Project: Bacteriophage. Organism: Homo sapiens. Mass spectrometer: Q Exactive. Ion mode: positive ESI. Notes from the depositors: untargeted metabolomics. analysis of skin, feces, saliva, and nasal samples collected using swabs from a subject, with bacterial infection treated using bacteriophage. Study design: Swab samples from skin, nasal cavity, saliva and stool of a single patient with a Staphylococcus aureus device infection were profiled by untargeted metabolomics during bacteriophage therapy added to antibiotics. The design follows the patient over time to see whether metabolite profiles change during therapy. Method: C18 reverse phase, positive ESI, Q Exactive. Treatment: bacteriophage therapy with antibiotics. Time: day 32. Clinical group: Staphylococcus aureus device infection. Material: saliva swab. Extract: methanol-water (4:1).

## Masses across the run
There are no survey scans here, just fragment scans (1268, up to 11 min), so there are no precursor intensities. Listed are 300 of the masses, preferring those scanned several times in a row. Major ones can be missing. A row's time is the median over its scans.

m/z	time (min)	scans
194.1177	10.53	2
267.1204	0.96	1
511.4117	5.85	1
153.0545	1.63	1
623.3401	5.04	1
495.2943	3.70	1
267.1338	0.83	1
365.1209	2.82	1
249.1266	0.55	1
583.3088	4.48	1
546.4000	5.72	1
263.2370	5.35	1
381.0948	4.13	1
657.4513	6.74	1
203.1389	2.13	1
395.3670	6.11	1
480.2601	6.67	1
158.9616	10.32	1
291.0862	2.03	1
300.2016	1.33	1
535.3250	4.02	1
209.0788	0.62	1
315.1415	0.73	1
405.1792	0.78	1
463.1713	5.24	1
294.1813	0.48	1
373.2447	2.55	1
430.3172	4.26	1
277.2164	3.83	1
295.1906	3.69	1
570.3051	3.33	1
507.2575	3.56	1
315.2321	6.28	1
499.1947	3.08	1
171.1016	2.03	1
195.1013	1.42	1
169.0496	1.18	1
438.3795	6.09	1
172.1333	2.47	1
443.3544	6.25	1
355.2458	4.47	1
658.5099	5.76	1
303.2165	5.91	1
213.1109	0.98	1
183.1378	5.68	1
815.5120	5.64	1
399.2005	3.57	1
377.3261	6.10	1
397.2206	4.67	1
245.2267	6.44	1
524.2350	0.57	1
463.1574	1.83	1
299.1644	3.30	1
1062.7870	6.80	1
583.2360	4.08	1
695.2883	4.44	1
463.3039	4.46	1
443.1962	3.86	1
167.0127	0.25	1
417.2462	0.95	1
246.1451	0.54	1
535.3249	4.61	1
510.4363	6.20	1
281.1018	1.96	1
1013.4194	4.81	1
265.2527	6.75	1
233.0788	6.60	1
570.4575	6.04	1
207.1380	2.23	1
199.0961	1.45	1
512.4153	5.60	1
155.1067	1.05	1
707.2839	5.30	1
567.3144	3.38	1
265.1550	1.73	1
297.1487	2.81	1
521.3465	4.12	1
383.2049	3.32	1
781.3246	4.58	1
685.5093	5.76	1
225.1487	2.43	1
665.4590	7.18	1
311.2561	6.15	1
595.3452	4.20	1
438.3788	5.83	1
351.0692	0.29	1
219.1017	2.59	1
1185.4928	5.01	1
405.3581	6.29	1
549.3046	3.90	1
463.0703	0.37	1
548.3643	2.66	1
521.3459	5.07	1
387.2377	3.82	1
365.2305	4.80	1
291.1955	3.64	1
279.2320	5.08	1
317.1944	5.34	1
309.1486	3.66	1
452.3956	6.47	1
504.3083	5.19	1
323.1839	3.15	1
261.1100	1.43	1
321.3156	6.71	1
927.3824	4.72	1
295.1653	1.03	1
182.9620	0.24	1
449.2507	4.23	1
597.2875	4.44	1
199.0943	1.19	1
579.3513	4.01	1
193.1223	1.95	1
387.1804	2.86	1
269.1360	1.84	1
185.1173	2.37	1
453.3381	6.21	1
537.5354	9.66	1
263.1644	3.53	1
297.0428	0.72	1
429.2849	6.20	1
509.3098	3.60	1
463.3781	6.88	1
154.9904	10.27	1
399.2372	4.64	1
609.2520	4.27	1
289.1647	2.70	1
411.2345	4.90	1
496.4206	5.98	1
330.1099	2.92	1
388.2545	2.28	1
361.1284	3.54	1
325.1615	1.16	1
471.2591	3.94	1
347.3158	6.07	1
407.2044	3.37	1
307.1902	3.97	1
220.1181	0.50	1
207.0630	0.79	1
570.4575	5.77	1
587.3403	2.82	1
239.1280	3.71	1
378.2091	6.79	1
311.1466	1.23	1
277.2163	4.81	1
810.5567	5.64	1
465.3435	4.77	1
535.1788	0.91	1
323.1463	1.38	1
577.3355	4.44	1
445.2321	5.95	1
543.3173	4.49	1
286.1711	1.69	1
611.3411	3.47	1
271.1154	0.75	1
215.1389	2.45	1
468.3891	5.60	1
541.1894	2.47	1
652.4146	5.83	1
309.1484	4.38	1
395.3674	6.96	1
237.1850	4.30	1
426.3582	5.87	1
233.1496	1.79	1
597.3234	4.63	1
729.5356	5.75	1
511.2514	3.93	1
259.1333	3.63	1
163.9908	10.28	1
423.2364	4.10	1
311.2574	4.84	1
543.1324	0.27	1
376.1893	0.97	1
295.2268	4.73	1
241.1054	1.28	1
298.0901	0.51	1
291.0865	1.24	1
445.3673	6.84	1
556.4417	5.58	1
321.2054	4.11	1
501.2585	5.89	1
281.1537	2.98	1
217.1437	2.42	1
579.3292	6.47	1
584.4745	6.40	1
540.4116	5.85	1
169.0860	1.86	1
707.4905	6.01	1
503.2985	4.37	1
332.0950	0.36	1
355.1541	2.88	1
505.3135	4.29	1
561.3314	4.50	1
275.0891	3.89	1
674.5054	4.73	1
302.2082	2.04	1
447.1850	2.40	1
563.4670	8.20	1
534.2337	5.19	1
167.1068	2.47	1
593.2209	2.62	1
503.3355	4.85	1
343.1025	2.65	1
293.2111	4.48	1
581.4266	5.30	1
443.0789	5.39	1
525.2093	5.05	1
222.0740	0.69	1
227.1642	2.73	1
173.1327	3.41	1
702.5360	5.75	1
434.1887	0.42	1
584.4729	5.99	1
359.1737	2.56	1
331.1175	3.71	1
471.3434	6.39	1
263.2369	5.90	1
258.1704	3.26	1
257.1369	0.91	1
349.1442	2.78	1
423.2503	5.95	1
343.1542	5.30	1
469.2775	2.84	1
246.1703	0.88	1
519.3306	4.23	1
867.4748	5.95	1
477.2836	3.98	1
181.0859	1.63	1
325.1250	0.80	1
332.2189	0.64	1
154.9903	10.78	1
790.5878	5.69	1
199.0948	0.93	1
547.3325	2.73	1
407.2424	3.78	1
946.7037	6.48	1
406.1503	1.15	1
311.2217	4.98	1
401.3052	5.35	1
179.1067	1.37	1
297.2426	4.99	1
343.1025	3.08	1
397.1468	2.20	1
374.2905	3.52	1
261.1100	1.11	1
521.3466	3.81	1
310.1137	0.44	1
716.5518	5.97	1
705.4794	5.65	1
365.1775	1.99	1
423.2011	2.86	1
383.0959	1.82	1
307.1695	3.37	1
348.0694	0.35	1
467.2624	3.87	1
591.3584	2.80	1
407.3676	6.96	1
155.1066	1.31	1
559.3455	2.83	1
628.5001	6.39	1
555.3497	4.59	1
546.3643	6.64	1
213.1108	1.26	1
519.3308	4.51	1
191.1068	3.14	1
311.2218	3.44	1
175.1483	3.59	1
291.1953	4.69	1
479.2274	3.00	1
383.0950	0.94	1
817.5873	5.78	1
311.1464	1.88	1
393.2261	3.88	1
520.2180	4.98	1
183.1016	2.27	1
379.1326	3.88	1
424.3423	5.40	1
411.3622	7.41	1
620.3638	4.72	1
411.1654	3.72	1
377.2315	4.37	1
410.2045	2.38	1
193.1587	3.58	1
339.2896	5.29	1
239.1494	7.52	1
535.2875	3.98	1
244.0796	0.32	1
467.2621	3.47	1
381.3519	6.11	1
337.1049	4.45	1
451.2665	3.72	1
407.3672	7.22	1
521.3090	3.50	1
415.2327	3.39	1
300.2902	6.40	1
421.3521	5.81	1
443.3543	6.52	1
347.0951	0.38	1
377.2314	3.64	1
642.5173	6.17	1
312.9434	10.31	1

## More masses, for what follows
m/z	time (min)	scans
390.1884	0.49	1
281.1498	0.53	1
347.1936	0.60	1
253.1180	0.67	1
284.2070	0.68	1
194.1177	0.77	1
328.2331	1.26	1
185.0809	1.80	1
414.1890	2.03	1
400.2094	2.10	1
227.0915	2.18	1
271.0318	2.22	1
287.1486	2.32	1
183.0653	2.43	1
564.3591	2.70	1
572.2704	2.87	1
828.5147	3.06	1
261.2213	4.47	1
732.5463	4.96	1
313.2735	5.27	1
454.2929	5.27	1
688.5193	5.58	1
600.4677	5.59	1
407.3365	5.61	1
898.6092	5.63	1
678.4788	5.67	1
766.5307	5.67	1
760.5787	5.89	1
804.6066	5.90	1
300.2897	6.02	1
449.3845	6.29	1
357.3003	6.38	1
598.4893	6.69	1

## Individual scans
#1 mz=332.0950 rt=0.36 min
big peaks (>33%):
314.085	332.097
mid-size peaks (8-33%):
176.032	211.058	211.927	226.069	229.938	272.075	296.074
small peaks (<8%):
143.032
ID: Tentative: N-acetylneuraminate (C11H19NO9, [M+Na]+), CC(=O)NC1C(O)CC(O)(C(=O)O)OC1C(O)C(O)CO, or a close isomer.
Assigned peaks: 143.032 C4H8NaO4+; 211.058 C8H12NaO5+; 226.069 C8H13NNaO5+; 272.075 C9H15NNaO7+; 314.085 C11H17NNaO8+; 332.097 precursor

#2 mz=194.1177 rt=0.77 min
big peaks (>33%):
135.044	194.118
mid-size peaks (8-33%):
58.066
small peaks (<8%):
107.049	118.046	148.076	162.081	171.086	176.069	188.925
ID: Tentatively (4-carboxyphenyl)methyl-trimethylazanium, C[N+](C)(C)Cc1ccc(C(=O)O)cc1 or a related isomer (C11H16NO2, [M]+). (p = 0.51).
Assigned peaks: 58.066 C3H8N+; 107.049 C7H7O+; 135.044 C8H7O2+; 148.076 C9H10NO+; 194.118 precursor
Chance of each structure for C11H16NO2 [M]+: (4-carboxyphenyl)methyl-trimethylazanium, C[N+](C)(C)Cc1ccc(C(=O)O)cc1 (0.48); (3-carboxyphenyl)methyl-trimethylazanium, C[N+](C)(C)Cc1cccc(C(=O)O)c1 (0.06); something else (0.46)

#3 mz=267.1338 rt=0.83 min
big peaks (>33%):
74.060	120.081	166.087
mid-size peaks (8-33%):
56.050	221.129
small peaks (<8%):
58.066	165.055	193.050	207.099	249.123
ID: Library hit: H-Thr-Phe-OH; C13H18N2O4; [M+H]+; CC(O)C(N)C(=O)NC(Cc1ccccc1)C(=O)O.
Assigned peaks: 56.050 C3H6N+; 58.066 C3H8N+; 74.060 C3H8NO+; 120.081 C8H10N+ phenylalanine immonium; 166.087 C9H12NO2+ (piece *NC(Cc1ccccc1)C(=O)O); 221.129 C12H17N2O2+; 249.123 C13H17N2O3+

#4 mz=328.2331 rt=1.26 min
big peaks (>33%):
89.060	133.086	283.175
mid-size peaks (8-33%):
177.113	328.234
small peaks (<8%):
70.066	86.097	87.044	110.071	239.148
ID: Tentatively CCOCCOCCOCCOCCOCCOCCO (C14H30O7, [M+NH4]+). (p = 0.63).
Assigned peaks: 89.060 C4H9O2+; 133.086 C6H13O3+; 177.113 C8H17O4+; 283.175 C12H27O7+; 328.234 precursor
Chance of each structure for C14H30O7 [M+NH4]+: CCOCCOCCOCCOCCOCCOCCO (0.63); something else (0.37)

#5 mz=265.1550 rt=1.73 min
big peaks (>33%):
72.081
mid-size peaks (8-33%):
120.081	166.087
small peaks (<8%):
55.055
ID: [M+H]+ of C14H20N2O3; probably Valylphenylalanine, CC(C)C(N)C(=O)NC(Cc1ccccc1)C(=O)O or a near isomer. (p = 0.77).
Assigned peaks: 55.055 C4H7+; 72.081 C4H10N+; 120.081 C8H10N+; 166.087 C9H12NO2+

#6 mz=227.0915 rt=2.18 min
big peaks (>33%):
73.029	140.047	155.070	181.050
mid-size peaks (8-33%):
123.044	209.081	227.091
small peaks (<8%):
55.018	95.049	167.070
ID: [M+H]+ of C11H14O5, probably COc1cc(C(=O)CCO)cc(OC)c1O. (p = 0.73). Likely class: Organooxygen compounds.
Assigned peaks: 55.018 C3H3O+; 73.029 C3H5O2+; 123.044 C7H7O2+; 140.047 C7H8O3+•; 155.070 C8H11O3+ (piece *c1cc(OC)c(O)c(OC)c1); 181.050 C9H9O4+; 209.081 C11H13O4+; 227.091 precursor
Chance of each structure for C11H14O5 [M+H]+: COc1cc(C(=O)CCO)cc(OC)c1O (0.73); something else (0.27)

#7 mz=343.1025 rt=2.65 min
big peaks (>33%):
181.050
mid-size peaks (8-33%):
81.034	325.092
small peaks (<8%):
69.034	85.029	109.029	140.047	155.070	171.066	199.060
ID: Tentatively COc1cc(C(=O)OCC2OC(O)C(O)C(O)C2O)cc(OC)c1O or a related isomer (C15H20O10, [M+H-H2O]+). (p = 0.59).
Assigned peaks: 69.034 C4H5O+; 81.034 C5H5O+; 85.029 C4H5O2+; 109.029 C6H5O2+; 155.070 C8H11O3+; 181.050 C9H9O4+; 325.092 C15H17O8+

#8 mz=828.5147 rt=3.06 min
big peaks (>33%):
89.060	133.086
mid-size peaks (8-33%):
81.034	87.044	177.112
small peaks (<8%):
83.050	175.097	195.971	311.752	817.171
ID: Tentatively OCCOCCOCCOCCOCCOCCOCCOCCOCCOCCOCCOCCOCCOCCOCCOCCOCCOCCO (C36H74O19, [M+NH4]+). (p = 0.67).
Assigned peaks: 81.034 C5H5O+; 83.050 C5H7O+; 87.044 C4H7O2+; 89.060 C4H9O2+; 133.086 C6H13O3+; 175.097 C8H15O4+; 177.112 C8H17O4+
Chance of each structure for C36H74O19 [M+NH4]+: OCCOCCOCCOCCOCCOCCOCCOCCOCCOCCOCCOCCOCCOCCOCCOCCOCCOCCO (0.67); something else (0.33)

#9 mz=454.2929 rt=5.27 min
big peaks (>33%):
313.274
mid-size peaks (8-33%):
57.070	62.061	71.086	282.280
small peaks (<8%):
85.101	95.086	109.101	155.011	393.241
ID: LPE 16:0, C21H44NO7P, [M+H]+; lysophosphatidylethanolamine by its class-specific fragments. The spectrum gives chain length, not branching or attachment site.
Assigned peaks: 57.070 C4H9+; 62.061 C2H8NO+; 71.086 C5H11+; 85.101 C6H13+; 95.086 C7H11+; 155.011 C3H8O5P+; 282.280 C18H36NO+; 313.274 C19H37O3+

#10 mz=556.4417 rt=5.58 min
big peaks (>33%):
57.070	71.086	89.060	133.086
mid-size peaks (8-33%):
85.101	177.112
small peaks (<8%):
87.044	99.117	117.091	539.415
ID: [M+NH4]+ of C28H58O9; probably Octaethylene glycol monododecyl ether, CCCCCCCCCCCCOCCOCCOCCOCCOCCOCCOCCOCCO or a near isomer. (p = 0.74).
Assigned peaks: 57.070 C4H9+; 71.086 C5H11+; 85.101 C6H13+; 87.044 C4H7O2+; 89.060 C4H9O2+; 99.117 C7H15+; 117.091 C6H13O2+; 133.086 C6H13O3+; 177.112 C8H17O4+; 539.415 C28H59O9+

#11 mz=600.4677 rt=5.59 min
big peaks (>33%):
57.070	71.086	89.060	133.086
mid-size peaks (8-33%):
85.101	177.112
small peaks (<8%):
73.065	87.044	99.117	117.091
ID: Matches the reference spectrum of Polidocanol. Formula C30H62O10, ion [M+NH4]+, structure CCCCCCCCCCCCOCCOCCOCCOCCOCCOCCOCCOCCOCCO. Branching and double-bond position are not determined by this spectrum.
Assigned peaks: 57.070 C4H9+; 71.086 C5H11+; 73.065 C4H9O+; 85.101 C6H13+; 87.044 C4H7O2+; 89.060 C4H9O2+; 99.117 C7H15+; 117.091 C6H13O2+; 133.086 C6H13O3+; 177.112 C8H17O4+

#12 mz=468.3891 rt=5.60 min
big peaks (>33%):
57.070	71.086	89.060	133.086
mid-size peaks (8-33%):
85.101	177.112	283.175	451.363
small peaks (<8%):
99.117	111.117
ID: Tentatively Hexaethylene glycol monododecyl ether, CCCCCCCCCCCCOCCOCCOCCOCCOCCOCCO or a related isomer (C24H50O7, [M+NH4]+). (p = 0.57). Likely class: Organooxygen compounds.
Assigned peaks: 57.070 C4H9+; 71.086 C5H11+; 85.101 C6H13+; 99.117 C7H15+; 111.117 C8H15+; 283.175 C12H27O7+; 451.363 C24H51O7+

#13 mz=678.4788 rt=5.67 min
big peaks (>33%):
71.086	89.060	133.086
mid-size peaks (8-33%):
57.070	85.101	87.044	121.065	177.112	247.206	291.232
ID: Tentatively CCCCCCCCCc1ccc(OCCOCCOCCOCCOCCOCCOCCOCCOCCOCCO)cc1 or a related isomer (C35H64O11, [M+NH4]+). (p = 0.52).
Assigned peaks: 57.070 C4H9+; 71.086 C5H11+; 85.101 C6H13+; 87.044 C4H7O2+; 89.060 C4H9O2+; 121.065 C8H9O+; 133.086 C6H13O3+; 177.112 C8H17O4+; 247.206 C17H27O+; 291.232 C19H31O2+
Chance of each structure for C35H64O11 [M+NH4]+: CCCCCCCCCc1ccc(OCCOCCOCCOCCOCCOCCOCCOCCOCCOCCO)cc1 (0.18); CCCCCCC(C)(C)c1ccc(OCCOCCOCCOCCOCCOCCOCCOCCOCCOCCO)cc1 (0.14); CC(C)CC(C)CC(C)c1ccc(OCCOCCOCCOCCOCCOCCOCCOCCOCCOCCO)cc1 (0.06); something else (0.62)

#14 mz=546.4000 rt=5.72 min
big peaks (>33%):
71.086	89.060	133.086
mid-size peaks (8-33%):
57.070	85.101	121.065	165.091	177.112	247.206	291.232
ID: Tentatively CCCCCCCCCc1ccc(OCCOCCOCCOCCOCCOCCOCCO)cc1 or a related isomer (C29H52O8, [M+NH4]+). (p = 0.52).
Assigned peaks: 57.070 C4H9+; 71.086 C5H11+; 85.101 C6H13+; 121.065 C8H9O+; 165.091 C10H13O2+; 247.206 C17H27O+; 291.232 C19H31O2+
Chance of each structure for C29H52O8 [M+NH4]+: CCCCCCCCCc1ccc(OCCOCCOCCOCCOCCOCCOCCO)cc1 (0.22); CCCCCCC(C)(C)c1ccc(OCCOCCOCCOCCOCCOCCOCCO)cc1 (0.18); something else (0.60)

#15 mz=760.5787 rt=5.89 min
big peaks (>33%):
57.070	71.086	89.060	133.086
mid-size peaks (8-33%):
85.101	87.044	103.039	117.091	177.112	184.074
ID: Tentatively CCCCCCCCCCCCCCOCCOCCOCCOCCOCCOCCOCCOCCOCCOCCOCCOCCO or a related isomer (C38H78O13, [M+NH4]+). (p = 0.52).
Assigned peaks: 57.070 C4H9+; 71.086 C5H11+; 85.101 C6H13+; 87.044 C4H7O2+; 89.060 C4H9O2+; 103.039 C4H7O3+; 117.091 C6H13O2+; 133.086 C6H13O3+; 177.112 C8H17O4+

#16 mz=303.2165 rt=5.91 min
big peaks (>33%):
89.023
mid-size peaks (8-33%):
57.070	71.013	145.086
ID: Tentatively dibutyl 2-butoxybutanedioate, CCCCOC(=O)CC(OCCCC)C(=O)OCCCC (C16H30O5, [M+H]+). (p = 0.60).
Assigned peaks: 57.070 C4H9+; 71.013 C3H3O2+; 89.023 C3H5O3+; 145.086 C7H13O3+
Chance of each structure for C16H30O5 [M+H]+: dibutyl 2-butoxybutanedioate, CCCCOC(=O)CC(OCCCC)C(=O)OCCCC (0.60); bis(2-methylpropyl) 2-(2-methylpropoxy)butanedioate, CC(C)COC(=O)CC(OCC(C)C)C(=O)OCC(C)C (0.09); something else (0.31)

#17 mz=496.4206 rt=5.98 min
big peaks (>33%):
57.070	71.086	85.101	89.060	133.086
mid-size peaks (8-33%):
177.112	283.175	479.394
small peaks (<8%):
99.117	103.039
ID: Tentatively 3,6,9,12,15,18-Hexaoxadotriacontan-1-ol, CCCCCCCCCCCCCCOCCOCCOCCOCCOCCOCCO or a related isomer (C26H54O7, [M+NH4]+). (p = 0.58). Likely class: Organooxygen compounds.
Assigned peaks: 57.070 C4H9+; 71.086 C5H11+; 85.101 C6H13+; 99.117 C7H15+; 103.039 C4H7O3+; 283.175 C12H27O7+; 479.394 C26H55O7+

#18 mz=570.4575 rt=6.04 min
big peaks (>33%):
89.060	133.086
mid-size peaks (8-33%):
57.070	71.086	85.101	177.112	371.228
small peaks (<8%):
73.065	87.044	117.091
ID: Tentatively CCCCCCCCCCCCCOCCOCCOCCOCCOCCOCCOCCOCCO or a related isomer (C29H60O9, [M+NH4]+). (p = 0.52). Likely class: Organooxygen compounds.
Assigned peaks: 57.070 C4H9+; 71.086 C5H11+; 73.065 C4H9O+; 85.101 C6H13+; 87.044 C4H7O2+; 89.060 C4H9O2+; 117.091 C6H13O2+; 133.086 C6H13O3+; 177.112 C8H17O4+; 371.228 C16H35O9+
Chance of each structure for C29H60O9 [M+NH4]+: CCCCCCCCCCCCCOCCOCCOCCOCCOCCOCCOCCOCCO (0.41); CC(C)CCCCCCCCCCOCCOCCOCCOCCOCCOCCOCCOCCO (0.10); something else (0.49)

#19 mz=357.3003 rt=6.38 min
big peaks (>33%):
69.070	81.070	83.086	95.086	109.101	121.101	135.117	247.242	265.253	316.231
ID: Tentatively the lipid MG 18:1 (C21H40O4, [M+H]+). (p = 0.50).
Assigned peaks: 69.070 C5H9+; 81.070 C6H9+; 83.086 C6H11+; 95.086 C7H11+; 109.101 C8H13+; 121.101 C9H13+; 135.117 C10H15+; 247.242 C18H31+; 265.253 C18H33O+

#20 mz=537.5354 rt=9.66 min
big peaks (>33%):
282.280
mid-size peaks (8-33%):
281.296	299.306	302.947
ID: [M+H]+ of C34H68N2O2; probably N-[2-(hexadecanoylamino)ethyl]hexadecanamide, CCCCCCCCCCCCCCCC(=O)NCCNC(=O)CCCCCCCCCCCCCCC or a near isomer. (p = 0.73).
Assigned peaks: 281.296 C18H37N2+; 282.280 C18H36NO+; 299.306 C18H39N2O+

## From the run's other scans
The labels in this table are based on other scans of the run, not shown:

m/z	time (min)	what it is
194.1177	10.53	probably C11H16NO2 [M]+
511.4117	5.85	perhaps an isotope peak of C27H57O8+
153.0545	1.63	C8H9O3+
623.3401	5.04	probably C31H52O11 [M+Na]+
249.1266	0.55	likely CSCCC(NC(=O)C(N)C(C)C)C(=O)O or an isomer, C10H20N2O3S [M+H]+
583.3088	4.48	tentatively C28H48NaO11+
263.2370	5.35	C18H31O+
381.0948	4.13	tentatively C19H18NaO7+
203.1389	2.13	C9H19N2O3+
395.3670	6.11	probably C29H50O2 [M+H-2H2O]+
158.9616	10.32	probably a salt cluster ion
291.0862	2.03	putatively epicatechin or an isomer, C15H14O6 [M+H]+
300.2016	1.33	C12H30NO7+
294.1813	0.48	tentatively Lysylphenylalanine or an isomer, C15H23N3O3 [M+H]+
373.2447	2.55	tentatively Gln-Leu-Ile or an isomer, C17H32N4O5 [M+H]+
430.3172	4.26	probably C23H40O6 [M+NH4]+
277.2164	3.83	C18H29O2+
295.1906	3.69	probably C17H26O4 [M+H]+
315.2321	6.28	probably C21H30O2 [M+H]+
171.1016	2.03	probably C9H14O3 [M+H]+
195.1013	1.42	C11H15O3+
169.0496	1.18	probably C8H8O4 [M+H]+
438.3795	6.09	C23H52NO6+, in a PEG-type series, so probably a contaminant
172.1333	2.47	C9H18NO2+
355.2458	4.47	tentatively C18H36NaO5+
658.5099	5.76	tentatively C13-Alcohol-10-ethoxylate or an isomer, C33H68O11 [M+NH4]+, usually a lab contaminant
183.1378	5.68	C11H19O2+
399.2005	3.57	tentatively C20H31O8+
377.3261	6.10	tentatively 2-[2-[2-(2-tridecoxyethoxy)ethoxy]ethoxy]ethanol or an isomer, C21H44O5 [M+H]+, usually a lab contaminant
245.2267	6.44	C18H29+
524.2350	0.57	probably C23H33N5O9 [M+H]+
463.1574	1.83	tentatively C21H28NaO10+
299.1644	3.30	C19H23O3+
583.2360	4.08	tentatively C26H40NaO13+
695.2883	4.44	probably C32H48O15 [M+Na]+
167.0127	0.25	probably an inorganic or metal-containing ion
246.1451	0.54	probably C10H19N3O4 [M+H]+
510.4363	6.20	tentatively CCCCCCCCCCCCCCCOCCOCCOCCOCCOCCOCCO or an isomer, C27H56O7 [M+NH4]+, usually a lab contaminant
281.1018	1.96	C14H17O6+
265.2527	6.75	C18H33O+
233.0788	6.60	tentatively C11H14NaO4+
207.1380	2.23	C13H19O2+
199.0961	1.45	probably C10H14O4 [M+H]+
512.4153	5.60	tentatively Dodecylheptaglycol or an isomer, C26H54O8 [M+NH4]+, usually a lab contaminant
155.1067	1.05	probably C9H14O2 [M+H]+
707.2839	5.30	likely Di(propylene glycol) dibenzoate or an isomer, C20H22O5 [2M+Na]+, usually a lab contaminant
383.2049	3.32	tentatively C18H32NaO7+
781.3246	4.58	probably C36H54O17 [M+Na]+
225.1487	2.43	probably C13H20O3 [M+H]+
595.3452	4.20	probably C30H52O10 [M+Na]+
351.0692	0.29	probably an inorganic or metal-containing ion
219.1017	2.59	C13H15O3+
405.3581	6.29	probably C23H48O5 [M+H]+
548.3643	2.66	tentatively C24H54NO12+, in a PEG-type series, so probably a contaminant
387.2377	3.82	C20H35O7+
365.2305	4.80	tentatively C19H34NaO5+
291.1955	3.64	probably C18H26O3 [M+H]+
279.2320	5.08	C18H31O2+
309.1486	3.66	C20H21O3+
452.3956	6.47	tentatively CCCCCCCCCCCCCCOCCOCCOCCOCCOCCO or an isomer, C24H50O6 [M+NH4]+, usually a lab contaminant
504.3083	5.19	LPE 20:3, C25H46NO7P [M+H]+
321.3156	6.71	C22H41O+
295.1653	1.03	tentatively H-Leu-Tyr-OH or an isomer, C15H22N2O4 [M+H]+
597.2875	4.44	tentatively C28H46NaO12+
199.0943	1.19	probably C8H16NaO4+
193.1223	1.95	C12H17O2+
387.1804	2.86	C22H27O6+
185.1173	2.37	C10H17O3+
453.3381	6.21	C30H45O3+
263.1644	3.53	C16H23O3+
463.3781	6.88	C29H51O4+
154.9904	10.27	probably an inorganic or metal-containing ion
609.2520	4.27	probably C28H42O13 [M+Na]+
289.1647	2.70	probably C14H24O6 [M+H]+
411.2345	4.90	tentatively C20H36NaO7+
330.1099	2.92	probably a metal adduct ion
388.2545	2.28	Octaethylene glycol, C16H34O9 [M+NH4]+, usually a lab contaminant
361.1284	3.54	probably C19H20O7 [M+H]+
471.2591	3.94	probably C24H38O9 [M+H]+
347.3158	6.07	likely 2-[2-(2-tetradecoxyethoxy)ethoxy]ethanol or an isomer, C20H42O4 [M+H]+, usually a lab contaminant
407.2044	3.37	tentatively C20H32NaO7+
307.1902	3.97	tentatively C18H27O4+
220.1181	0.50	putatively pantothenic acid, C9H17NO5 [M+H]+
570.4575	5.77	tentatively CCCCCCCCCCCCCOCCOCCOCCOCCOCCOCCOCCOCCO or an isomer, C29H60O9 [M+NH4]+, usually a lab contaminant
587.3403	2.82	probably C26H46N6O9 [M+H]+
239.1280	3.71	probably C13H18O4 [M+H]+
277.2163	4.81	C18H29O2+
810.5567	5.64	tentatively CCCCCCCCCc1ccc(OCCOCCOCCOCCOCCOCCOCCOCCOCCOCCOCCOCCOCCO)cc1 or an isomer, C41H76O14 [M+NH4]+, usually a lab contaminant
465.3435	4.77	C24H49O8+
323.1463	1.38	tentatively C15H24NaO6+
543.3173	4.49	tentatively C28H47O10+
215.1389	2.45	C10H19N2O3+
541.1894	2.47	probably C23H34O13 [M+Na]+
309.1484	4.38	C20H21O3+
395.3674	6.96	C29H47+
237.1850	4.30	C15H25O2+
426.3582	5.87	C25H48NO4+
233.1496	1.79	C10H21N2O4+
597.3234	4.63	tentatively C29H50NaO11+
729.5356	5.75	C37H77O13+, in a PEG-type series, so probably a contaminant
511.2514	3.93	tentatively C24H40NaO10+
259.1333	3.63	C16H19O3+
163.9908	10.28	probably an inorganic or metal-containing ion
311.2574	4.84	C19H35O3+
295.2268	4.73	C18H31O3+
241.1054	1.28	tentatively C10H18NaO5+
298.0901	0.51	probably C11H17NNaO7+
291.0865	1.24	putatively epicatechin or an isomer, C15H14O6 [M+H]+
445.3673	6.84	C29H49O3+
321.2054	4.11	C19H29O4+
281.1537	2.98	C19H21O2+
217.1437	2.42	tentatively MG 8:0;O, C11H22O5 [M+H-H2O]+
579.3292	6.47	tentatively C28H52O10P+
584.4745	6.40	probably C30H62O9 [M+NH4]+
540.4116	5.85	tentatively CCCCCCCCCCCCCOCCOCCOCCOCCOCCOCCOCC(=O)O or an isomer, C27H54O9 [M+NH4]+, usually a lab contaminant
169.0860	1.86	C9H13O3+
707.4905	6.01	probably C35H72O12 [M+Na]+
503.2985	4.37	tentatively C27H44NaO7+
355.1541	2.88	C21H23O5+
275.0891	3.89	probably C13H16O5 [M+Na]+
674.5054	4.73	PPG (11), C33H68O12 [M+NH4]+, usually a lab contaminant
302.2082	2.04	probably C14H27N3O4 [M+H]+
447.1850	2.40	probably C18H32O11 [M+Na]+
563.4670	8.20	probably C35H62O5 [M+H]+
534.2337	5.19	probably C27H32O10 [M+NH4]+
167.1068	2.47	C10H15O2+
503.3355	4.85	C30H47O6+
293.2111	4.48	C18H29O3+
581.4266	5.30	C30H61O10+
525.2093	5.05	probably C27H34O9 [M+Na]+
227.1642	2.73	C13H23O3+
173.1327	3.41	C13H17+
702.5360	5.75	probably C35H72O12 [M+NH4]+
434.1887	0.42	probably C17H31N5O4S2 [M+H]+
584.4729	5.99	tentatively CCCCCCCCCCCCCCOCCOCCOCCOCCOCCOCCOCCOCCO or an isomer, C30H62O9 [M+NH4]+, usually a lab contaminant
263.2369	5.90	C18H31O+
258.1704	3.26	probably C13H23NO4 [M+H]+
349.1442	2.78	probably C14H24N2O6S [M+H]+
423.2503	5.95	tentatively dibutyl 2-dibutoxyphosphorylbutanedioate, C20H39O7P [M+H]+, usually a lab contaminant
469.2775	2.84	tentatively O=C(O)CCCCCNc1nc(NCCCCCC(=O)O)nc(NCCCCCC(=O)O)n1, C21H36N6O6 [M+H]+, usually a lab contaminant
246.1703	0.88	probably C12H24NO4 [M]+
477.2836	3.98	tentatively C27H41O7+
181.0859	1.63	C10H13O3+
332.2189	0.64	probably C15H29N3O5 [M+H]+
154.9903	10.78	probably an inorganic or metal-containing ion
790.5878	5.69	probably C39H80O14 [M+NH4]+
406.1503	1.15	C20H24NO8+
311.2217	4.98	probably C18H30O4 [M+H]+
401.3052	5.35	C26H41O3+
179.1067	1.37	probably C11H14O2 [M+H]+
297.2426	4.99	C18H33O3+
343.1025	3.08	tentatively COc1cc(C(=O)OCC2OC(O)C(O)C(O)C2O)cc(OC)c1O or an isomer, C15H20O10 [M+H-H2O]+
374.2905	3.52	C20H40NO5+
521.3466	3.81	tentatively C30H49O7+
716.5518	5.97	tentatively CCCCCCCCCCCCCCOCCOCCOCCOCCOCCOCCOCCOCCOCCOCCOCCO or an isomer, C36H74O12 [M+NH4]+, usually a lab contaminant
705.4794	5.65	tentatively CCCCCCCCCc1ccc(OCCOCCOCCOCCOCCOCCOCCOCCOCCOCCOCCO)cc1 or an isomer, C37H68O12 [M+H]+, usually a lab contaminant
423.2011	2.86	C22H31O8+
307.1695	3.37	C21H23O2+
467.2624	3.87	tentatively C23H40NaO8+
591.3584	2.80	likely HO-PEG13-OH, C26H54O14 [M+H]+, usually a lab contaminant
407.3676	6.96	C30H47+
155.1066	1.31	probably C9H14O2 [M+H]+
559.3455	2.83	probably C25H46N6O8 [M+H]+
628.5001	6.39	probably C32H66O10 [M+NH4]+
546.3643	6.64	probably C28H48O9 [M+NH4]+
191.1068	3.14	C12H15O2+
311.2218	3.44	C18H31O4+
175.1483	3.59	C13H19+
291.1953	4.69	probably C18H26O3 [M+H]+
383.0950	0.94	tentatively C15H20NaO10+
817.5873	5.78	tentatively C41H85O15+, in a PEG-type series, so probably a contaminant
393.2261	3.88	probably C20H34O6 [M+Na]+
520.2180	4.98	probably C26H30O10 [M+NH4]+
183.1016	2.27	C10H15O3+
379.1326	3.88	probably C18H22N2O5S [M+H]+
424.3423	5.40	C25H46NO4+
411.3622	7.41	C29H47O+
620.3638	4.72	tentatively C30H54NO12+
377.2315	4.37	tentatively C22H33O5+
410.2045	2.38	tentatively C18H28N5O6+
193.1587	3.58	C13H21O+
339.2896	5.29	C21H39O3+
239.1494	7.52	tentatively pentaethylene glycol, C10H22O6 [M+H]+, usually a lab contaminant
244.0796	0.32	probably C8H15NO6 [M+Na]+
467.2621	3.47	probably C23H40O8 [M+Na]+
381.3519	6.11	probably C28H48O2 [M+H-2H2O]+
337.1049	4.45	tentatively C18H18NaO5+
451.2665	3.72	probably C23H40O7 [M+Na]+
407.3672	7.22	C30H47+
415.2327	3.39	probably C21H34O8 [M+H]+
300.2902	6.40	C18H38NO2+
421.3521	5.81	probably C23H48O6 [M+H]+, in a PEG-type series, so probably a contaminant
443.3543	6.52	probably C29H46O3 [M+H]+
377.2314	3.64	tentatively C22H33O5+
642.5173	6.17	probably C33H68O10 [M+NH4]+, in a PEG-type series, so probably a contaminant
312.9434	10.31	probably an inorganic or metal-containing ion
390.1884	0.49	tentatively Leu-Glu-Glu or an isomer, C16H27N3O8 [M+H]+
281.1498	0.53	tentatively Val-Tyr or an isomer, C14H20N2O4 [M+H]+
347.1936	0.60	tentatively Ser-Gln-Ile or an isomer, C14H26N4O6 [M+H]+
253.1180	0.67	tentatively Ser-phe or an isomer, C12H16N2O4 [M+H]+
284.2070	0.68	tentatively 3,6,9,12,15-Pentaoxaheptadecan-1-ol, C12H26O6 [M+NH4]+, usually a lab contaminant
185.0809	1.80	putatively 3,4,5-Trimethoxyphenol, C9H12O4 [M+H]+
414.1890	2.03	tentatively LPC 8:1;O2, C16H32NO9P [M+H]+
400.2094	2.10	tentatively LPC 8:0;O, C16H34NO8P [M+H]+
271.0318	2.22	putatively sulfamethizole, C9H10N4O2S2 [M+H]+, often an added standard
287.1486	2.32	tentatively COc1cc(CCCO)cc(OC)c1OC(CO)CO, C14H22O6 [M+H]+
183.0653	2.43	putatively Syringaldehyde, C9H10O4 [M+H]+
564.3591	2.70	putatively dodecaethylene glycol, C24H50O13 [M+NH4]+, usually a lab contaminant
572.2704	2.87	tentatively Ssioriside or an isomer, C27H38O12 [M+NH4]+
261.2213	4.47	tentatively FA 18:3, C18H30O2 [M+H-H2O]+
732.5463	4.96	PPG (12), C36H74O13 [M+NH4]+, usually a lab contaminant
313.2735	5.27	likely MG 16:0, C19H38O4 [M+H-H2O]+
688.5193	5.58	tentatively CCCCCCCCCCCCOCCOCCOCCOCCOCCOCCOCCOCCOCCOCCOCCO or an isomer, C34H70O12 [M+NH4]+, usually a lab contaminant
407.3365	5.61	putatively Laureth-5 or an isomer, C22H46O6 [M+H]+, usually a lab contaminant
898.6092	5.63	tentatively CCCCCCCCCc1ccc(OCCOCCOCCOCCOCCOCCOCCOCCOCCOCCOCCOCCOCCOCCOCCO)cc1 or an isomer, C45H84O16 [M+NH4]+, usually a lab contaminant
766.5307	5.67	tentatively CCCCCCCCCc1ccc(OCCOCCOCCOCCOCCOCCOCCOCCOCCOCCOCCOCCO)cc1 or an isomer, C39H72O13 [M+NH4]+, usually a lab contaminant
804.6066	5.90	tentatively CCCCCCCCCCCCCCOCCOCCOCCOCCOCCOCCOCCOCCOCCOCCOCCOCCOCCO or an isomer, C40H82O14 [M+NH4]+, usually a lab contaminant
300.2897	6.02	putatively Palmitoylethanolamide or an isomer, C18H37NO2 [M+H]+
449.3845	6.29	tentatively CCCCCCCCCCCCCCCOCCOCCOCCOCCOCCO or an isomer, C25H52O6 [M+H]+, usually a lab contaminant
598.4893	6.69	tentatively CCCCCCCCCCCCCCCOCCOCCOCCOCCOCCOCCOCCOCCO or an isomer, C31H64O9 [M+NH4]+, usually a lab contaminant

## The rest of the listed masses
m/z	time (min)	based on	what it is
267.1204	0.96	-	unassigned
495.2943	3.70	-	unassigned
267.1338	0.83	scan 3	putatively H-Thr-Phe-OH, C13H18N2O4 [M+H]+
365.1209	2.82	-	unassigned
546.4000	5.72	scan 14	tentatively CCCCCCCCCc1ccc(OCCOCCOCCOCCOCCOCCOCCO)cc1 or an isomer, C29H52O8 [M+NH4]+, usually a lab contaminant
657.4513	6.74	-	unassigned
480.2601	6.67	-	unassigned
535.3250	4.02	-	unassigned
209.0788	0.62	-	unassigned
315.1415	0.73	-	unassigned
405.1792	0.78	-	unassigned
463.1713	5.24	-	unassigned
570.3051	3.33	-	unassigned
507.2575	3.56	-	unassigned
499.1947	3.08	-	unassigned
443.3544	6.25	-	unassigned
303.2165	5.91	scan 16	tentatively dibutyl 2-butoxybutanedioate, C16H30O5 [M+H]+, usually a lab contaminant
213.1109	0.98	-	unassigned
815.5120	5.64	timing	probably [M+Na]+ of the molecule that gives 810.5567 (C41H76O14), usually a lab contaminant
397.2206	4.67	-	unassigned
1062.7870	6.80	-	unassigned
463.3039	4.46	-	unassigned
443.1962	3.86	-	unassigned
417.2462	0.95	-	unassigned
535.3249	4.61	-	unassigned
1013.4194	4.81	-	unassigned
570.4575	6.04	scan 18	tentatively CCCCCCCCCCCCCOCCOCCOCCOCCOCCOCCOCCOCCO or an isomer, C29H60O9 [M+NH4]+, usually a lab contaminant
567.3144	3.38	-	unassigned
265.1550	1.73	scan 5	likely Valylphenylalanine or an isomer, C14H20N2O3 [M+H]+
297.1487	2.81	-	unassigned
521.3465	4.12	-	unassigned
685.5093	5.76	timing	probably [M+H]+ of the molecule that gives 702.5360 (C35H72O12)
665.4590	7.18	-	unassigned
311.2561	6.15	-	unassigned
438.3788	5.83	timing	probably [M+NH4]+ of the molecule that gives 421.3521 (C23H48O6), in a PEG-type series, so probably a contaminant
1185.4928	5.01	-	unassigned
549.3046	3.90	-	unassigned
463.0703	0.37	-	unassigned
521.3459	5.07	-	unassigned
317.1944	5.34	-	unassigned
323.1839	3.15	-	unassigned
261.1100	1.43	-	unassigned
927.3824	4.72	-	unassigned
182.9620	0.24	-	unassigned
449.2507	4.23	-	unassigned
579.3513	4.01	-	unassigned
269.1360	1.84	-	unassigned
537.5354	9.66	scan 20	likely N-[2-(hexadecanoylamino)ethyl]hexadecanamide or an isomer, C34H68N2O2 [M+H]+, usually a lab contaminant
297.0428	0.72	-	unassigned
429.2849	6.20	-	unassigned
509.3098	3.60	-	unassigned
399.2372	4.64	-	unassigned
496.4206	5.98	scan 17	tentatively 3,6,9,12,15,18-Hexaoxadotriacontan-1-ol or an isomer, C26H54O7 [M+NH4]+, usually a lab contaminant
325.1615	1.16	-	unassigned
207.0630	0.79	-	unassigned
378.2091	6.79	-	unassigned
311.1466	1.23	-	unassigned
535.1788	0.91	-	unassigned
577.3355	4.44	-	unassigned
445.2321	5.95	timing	probably [M+Na]+ of the molecule that gives 423.2503 (tentatively dibutyl 2-dibutoxyphosphorylbutanedioate), usually a lab contaminant
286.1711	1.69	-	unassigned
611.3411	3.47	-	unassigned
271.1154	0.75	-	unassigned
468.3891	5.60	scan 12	tentatively Hexaethylene glycol monododecyl ether or an isomer, C24H50O7 [M+NH4]+, usually a lab contaminant
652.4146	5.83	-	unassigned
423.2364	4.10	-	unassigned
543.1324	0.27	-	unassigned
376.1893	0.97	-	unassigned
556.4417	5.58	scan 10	likely Octaethylene glycol monododecyl ether or an isomer, C28H58O9 [M+NH4]+, usually a lab contaminant
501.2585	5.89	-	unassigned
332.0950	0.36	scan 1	tentatively N-acetylneuraminate or an isomer, C11H19NO9 [M+Na]+
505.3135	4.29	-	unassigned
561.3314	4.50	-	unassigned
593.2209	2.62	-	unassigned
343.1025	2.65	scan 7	tentatively COc1cc(C(=O)OCC2OC(O)C(O)C(O)C2O)cc(OC)c1O or an isomer, C15H20O10 [M+H-H2O]+
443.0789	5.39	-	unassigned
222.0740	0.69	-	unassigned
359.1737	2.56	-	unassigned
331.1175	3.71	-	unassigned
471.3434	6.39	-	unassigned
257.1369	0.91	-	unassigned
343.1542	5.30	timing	probably [M+H]+ of the molecule that gives 707.2839 (likely Di(propylene glycol) dibenzoate or an isomer), usually a lab contaminant
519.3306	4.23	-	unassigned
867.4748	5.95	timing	probably [2M+Na]+ of the molecule that gives 423.2503 (tentatively dibutyl 2-dibutoxyphosphorylbutanedioate), usually a lab contaminant
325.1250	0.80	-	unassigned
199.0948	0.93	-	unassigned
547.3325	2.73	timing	probably [M+H]+ of the molecule that gives 564.3591 (putatively dodecaethylene glycol), usually a lab contaminant
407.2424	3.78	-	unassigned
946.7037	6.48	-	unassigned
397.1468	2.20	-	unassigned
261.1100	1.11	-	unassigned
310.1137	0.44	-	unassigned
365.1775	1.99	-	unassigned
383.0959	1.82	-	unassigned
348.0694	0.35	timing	probably [M+K]+ of the molecule that gives 332.0950 (tentatively N-acetylneuraminate or an isomer)
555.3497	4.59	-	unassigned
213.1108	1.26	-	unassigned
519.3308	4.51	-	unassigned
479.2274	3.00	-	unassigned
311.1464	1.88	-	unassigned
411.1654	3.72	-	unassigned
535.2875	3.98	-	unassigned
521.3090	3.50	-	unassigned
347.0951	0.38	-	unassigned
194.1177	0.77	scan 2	tentatively (4-carboxyphenyl)methyl-trimethylazanium or an isomer, C11H16NO2 [M]+, usually a lab contaminant
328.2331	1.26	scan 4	tentatively CCOCCOCCOCCOCCOCCOCCO, C14H30O7 [M+NH4]+, usually a lab contaminant
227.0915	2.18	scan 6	likely COc1cc(C(=O)CCO)cc(OC)c1O, C11H14O5 [M+H]+
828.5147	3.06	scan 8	tentatively OCCOCCOCCOCCOCCOCCOCCOCCOCCOCCOCCOCCOCCOCCOCCOCCOCCOCCO, C36H74O19 [M+NH4]+, usually a lab contaminant
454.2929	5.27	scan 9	LPE 16:0, C21H44NO7P [M+H]+
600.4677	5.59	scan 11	putatively Polidocanol or an isomer, C30H62O10 [M+NH4]+, usually a lab contaminant
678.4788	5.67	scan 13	tentatively CCCCCCCCCc1ccc(OCCOCCOCCOCCOCCOCCOCCOCCOCCOCCO)cc1 or an isomer, C35H64O11 [M+NH4]+, usually a lab contaminant
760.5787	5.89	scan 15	tentatively CCCCCCCCCCCCCCOCCOCCOCCOCCOCCOCCOCCOCCOCCOCCOCCOCCO or an isomer, C38H78O13 [M+NH4]+, usually a lab contaminant
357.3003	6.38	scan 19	tentatively MG 18:1, C21H40O4 [M+H]+

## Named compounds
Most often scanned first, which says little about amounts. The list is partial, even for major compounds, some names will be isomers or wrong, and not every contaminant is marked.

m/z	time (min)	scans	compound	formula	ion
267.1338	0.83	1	putatively H-Thr-Phe-OH	C13H18N2O4	[M+H]+
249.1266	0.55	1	likely CSCCC(NC(=O)C(N)C(C)C)C(=O)O or an isomer	C10H20N2O3S	[M+H]+
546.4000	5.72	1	tentatively CCCCCCCCCc1ccc(OCCOCCOCCOCCOCCOCCOCCO)cc1 or an isomer, usually a lab contaminant	C29H52O8	[M+NH4]+
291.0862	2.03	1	putatively epicatechin or an isomer	C15H14O6	[M+H]+
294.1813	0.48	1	tentatively Lysylphenylalanine or an isomer	C15H23N3O3	[M+H]+
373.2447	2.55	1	tentatively Gln-Leu-Ile or an isomer	C17H32N4O5	[M+H]+
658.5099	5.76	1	tentatively C13-Alcohol-10-ethoxylate or an isomer, usually a lab contaminant	C33H68O11	[M+NH4]+
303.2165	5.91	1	tentatively dibutyl 2-butoxybutanedioate, usually a lab contaminant	C16H30O5	[M+H]+
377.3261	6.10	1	tentatively 2-[2-[2-(2-tridecoxyethoxy)ethoxy]ethoxy]ethanol or an isomer, usually a lab contaminant	C21H44O5	[M+H]+
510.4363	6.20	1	tentatively CCCCCCCCCCCCCCCOCCOCCOCCOCCOCCOCCO or an isomer, usually a lab contaminant	C27H56O7	[M+NH4]+
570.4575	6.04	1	tentatively CCCCCCCCCCCCCOCCOCCOCCOCCOCCOCCOCCOCCO or an isomer, usually a lab contaminant	C29H60O9	[M+NH4]+
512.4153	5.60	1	tentatively Dodecylheptaglycol or an isomer, usually a lab contaminant	C26H54O8	[M+NH4]+
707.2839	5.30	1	likely Di(propylene glycol) dibenzoate or an isomer, usually a lab contaminant	C20H22O5	[2M+Na]+
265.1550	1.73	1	likely Valylphenylalanine or an isomer	C14H20N2O3	[M+H]+
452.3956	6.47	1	tentatively CCCCCCCCCCCCCCOCCOCCOCCOCCOCCO or an isomer, usually a lab contaminant	C24H50O6	[M+NH4]+
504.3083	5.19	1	LPE 20:3	C25H46NO7P	[M+H]+
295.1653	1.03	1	tentatively H-Leu-Tyr-OH or an isomer	C15H22N2O4	[M+H]+
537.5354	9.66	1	likely N-[2-(hexadecanoylamino)ethyl]hexadecanamide or an isomer, usually a lab contaminant	C34H68N2O2	[M+H]+
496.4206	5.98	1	tentatively 3,6,9,12,15,18-Hexaoxadotriacontan-1-ol or an isomer, usually a lab contaminant	C26H54O7	[M+NH4]+
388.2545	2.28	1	Octaethylene glycol, usually a lab contaminant	C16H34O9	[M+NH4]+
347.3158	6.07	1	likely 2-[2-(2-tetradecoxyethoxy)ethoxy]ethanol or an isomer, usually a lab contaminant	C20H42O4	[M+H]+
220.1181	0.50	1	putatively pantothenic acid	C9H17NO5	[M+H]+
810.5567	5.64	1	tentatively CCCCCCCCCc1ccc(OCCOCCOCCOCCOCCOCCOCCOCCOCCOCCOCCOCCOCCO)cc1 or an isomer, usually a lab contaminant	C41H76O14	[M+NH4]+
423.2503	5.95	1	tentatively dibutyl 2-dibutoxyphosphorylbutanedioate, usually a lab contaminant	C20H39O7P	[M+H]+
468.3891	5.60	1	tentatively Hexaethylene glycol monododecyl ether or an isomer, usually a lab contaminant	C24H50O7	[M+NH4]+
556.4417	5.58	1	likely Octaethylene glycol monododecyl ether or an isomer, usually a lab contaminant	C28H58O9	[M+NH4]+
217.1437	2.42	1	tentatively MG 8:0;O	C11H22O5	[M+H-H2O]+
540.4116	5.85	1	tentatively CCCCCCCCCCCCCOCCOCCOCCOCCOCCOCCOCC(=O)O or an isomer, usually a lab contaminant	C27H54O9	[M+NH4]+
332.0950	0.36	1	tentatively N-acetylneuraminate or an isomer	C11H19NO9	[M+Na]+
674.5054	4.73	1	PPG (11), usually a lab contaminant	C33H68O12	[M+NH4]+
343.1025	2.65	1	tentatively COc1cc(C(=O)OCC2OC(O)C(O)C(O)C2O)cc(OC)c1O or an isomer	C15H20O10	[M+H-H2O]+
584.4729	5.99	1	tentatively CCCCCCCCCCCCCCOCCOCCOCCOCCOCCOCCOCCOCCO or an isomer, usually a lab contaminant	C30H62O9	[M+NH4]+
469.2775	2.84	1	tentatively O=C(O)CCCCCNc1nc(NCCCCCC(=O)O)nc(NCCCCCC(=O)O)n1, usually a lab contaminant	C21H36N6O6	[M+H]+
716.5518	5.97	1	tentatively CCCCCCCCCCCCCCOCCOCCOCCOCCOCCOCCOCCOCCOCCOCCOCCO or an isomer, usually a lab contaminant	C36H74O12	[M+NH4]+
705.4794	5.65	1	tentatively CCCCCCCCCc1ccc(OCCOCCOCCOCCOCCOCCOCCOCCOCCOCCOCCO)cc1 or an isomer, usually a lab contaminant	C37H68O12	[M+H]+
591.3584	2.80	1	likely HO-PEG13-OH, usually a lab contaminant	C26H54O14	[M+H]+
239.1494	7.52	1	tentatively pentaethylene glycol, usually a lab contaminant	C10H22O6	[M+H]+
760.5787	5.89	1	tentatively CCCCCCCCCCCCCCOCCOCCOCCOCCOCCOCCOCCOCCOCCOCCOCCOCCO or an isomer, usually a lab contaminant	C38H78O13	[M+NH4]+
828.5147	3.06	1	tentatively OCCOCCOCCOCCOCCOCCOCCOCCOCCOCCOCCOCCOCCOCCOCCOCCOCCOCCO, usually a lab contaminant	C36H74O19	[M+NH4]+
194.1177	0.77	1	tentatively (4-carboxyphenyl)methyl-trimethylazanium or an isomer, usually a lab contaminant	C11H16NO2	[M]+
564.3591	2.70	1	putatively dodecaethylene glycol, usually a lab contaminant	C24H50O13	[M+NH4]+
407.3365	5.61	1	putatively Laureth-5 or an isomer, usually a lab contaminant	C22H46O6	[M+H]+
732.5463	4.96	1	PPG (12), usually a lab contaminant	C36H74O13	[M+NH4]+
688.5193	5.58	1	tentatively CCCCCCCCCCCCOCCOCCOCCOCCOCCOCCOCCOCCOCCOCCOCCO or an isomer, usually a lab contaminant	C34H70O12	[M+NH4]+
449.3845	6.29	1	tentatively CCCCCCCCCCCCCCCOCCOCCOCCOCCOCCO or an isomer, usually a lab contaminant	C25H52O6	[M+H]+
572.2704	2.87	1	tentatively Ssioriside or an isomer	C27H38O12	[M+NH4]+
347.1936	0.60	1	tentatively Ser-Gln-Ile or an isomer	C14H26N4O6	[M+H]+
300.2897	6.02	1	putatively Palmitoylethanolamide or an isomer	C18H37NO2	[M+H]+
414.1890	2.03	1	tentatively LPC 8:1;O2	C16H32NO9P	[M+H]+
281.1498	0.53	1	tentatively Val-Tyr or an isomer	C14H20N2O4	[M+H]+
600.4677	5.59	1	putatively Polidocanol or an isomer, usually a lab contaminant	C30H62O10	[M+NH4]+
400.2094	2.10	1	tentatively LPC 8:0;O	C16H34NO8P	[M+H]+
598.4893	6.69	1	tentatively CCCCCCCCCCCCCCCOCCOCCOCCOCCOCCOCCOCCOCCO or an isomer, usually a lab contaminant	C31H64O9	[M+NH4]+
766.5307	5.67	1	tentatively CCCCCCCCCc1ccc(OCCOCCOCCOCCOCCOCCOCCOCCOCCOCCOCCOCCO)cc1 or an isomer, usually a lab contaminant	C39H72O13	[M+NH4]+
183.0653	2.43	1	putatively Syringaldehyde	C9H10O4	[M+H]+
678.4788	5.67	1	tentatively CCCCCCCCCc1ccc(OCCOCCOCCOCCOCCOCCOCCOCCOCCOCCO)cc1 or an isomer, usually a lab contaminant	C35H64O11	[M+NH4]+
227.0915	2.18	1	likely COc1cc(C(=O)CCO)cc(OC)c1O	C11H14O5	[M+H]+
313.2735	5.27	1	likely MG 16:0	C19H38O4	[M+H-H2O]+
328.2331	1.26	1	tentatively CCOCCOCCOCCOCCOCCOCCO, usually a lab contaminant	C14H30O7	[M+NH4]+
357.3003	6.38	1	tentatively MG 18:1	C21H40O4	[M+H]+
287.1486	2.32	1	tentatively COc1cc(CCCO)cc(OC)c1OC(CO)CO	C14H22O6	[M+H]+
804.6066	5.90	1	tentatively CCCCCCCCCCCCCCOCCOCCOCCOCCOCCOCCOCCOCCOCCOCCOCCOCCOCCO or an isomer, usually a lab contaminant	C40H82O14	[M+NH4]+
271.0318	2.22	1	putatively sulfamethizole, often an added standard	C9H10N4O2S2	[M+H]+
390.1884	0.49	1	tentatively Leu-Glu-Glu or an isomer	C16H27N3O8	[M+H]+
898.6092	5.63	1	tentatively CCCCCCCCCc1ccc(OCCOCCOCCOCCOCCOCCOCCOCCOCCOCCOCCOCCOCCOCCOCCO)cc1 or an isomer, usually a lab contaminant	C45H84O16	[M+NH4]+
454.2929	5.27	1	LPE 16:0	C21H44NO7P	[M+H]+
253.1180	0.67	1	tentatively Ser-phe or an isomer	C12H16N2O4	[M+H]+
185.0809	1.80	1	putatively 3,4,5-Trimethoxyphenol	C9H12O4	[M+H]+
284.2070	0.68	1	tentatively 3,6,9,12,15-Pentaoxaheptadecan-1-ol, usually a lab contaminant	C12H26O6	[M+NH4]+
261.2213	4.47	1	tentatively FA 18:3	C18H30O2	[M+H-H2O]+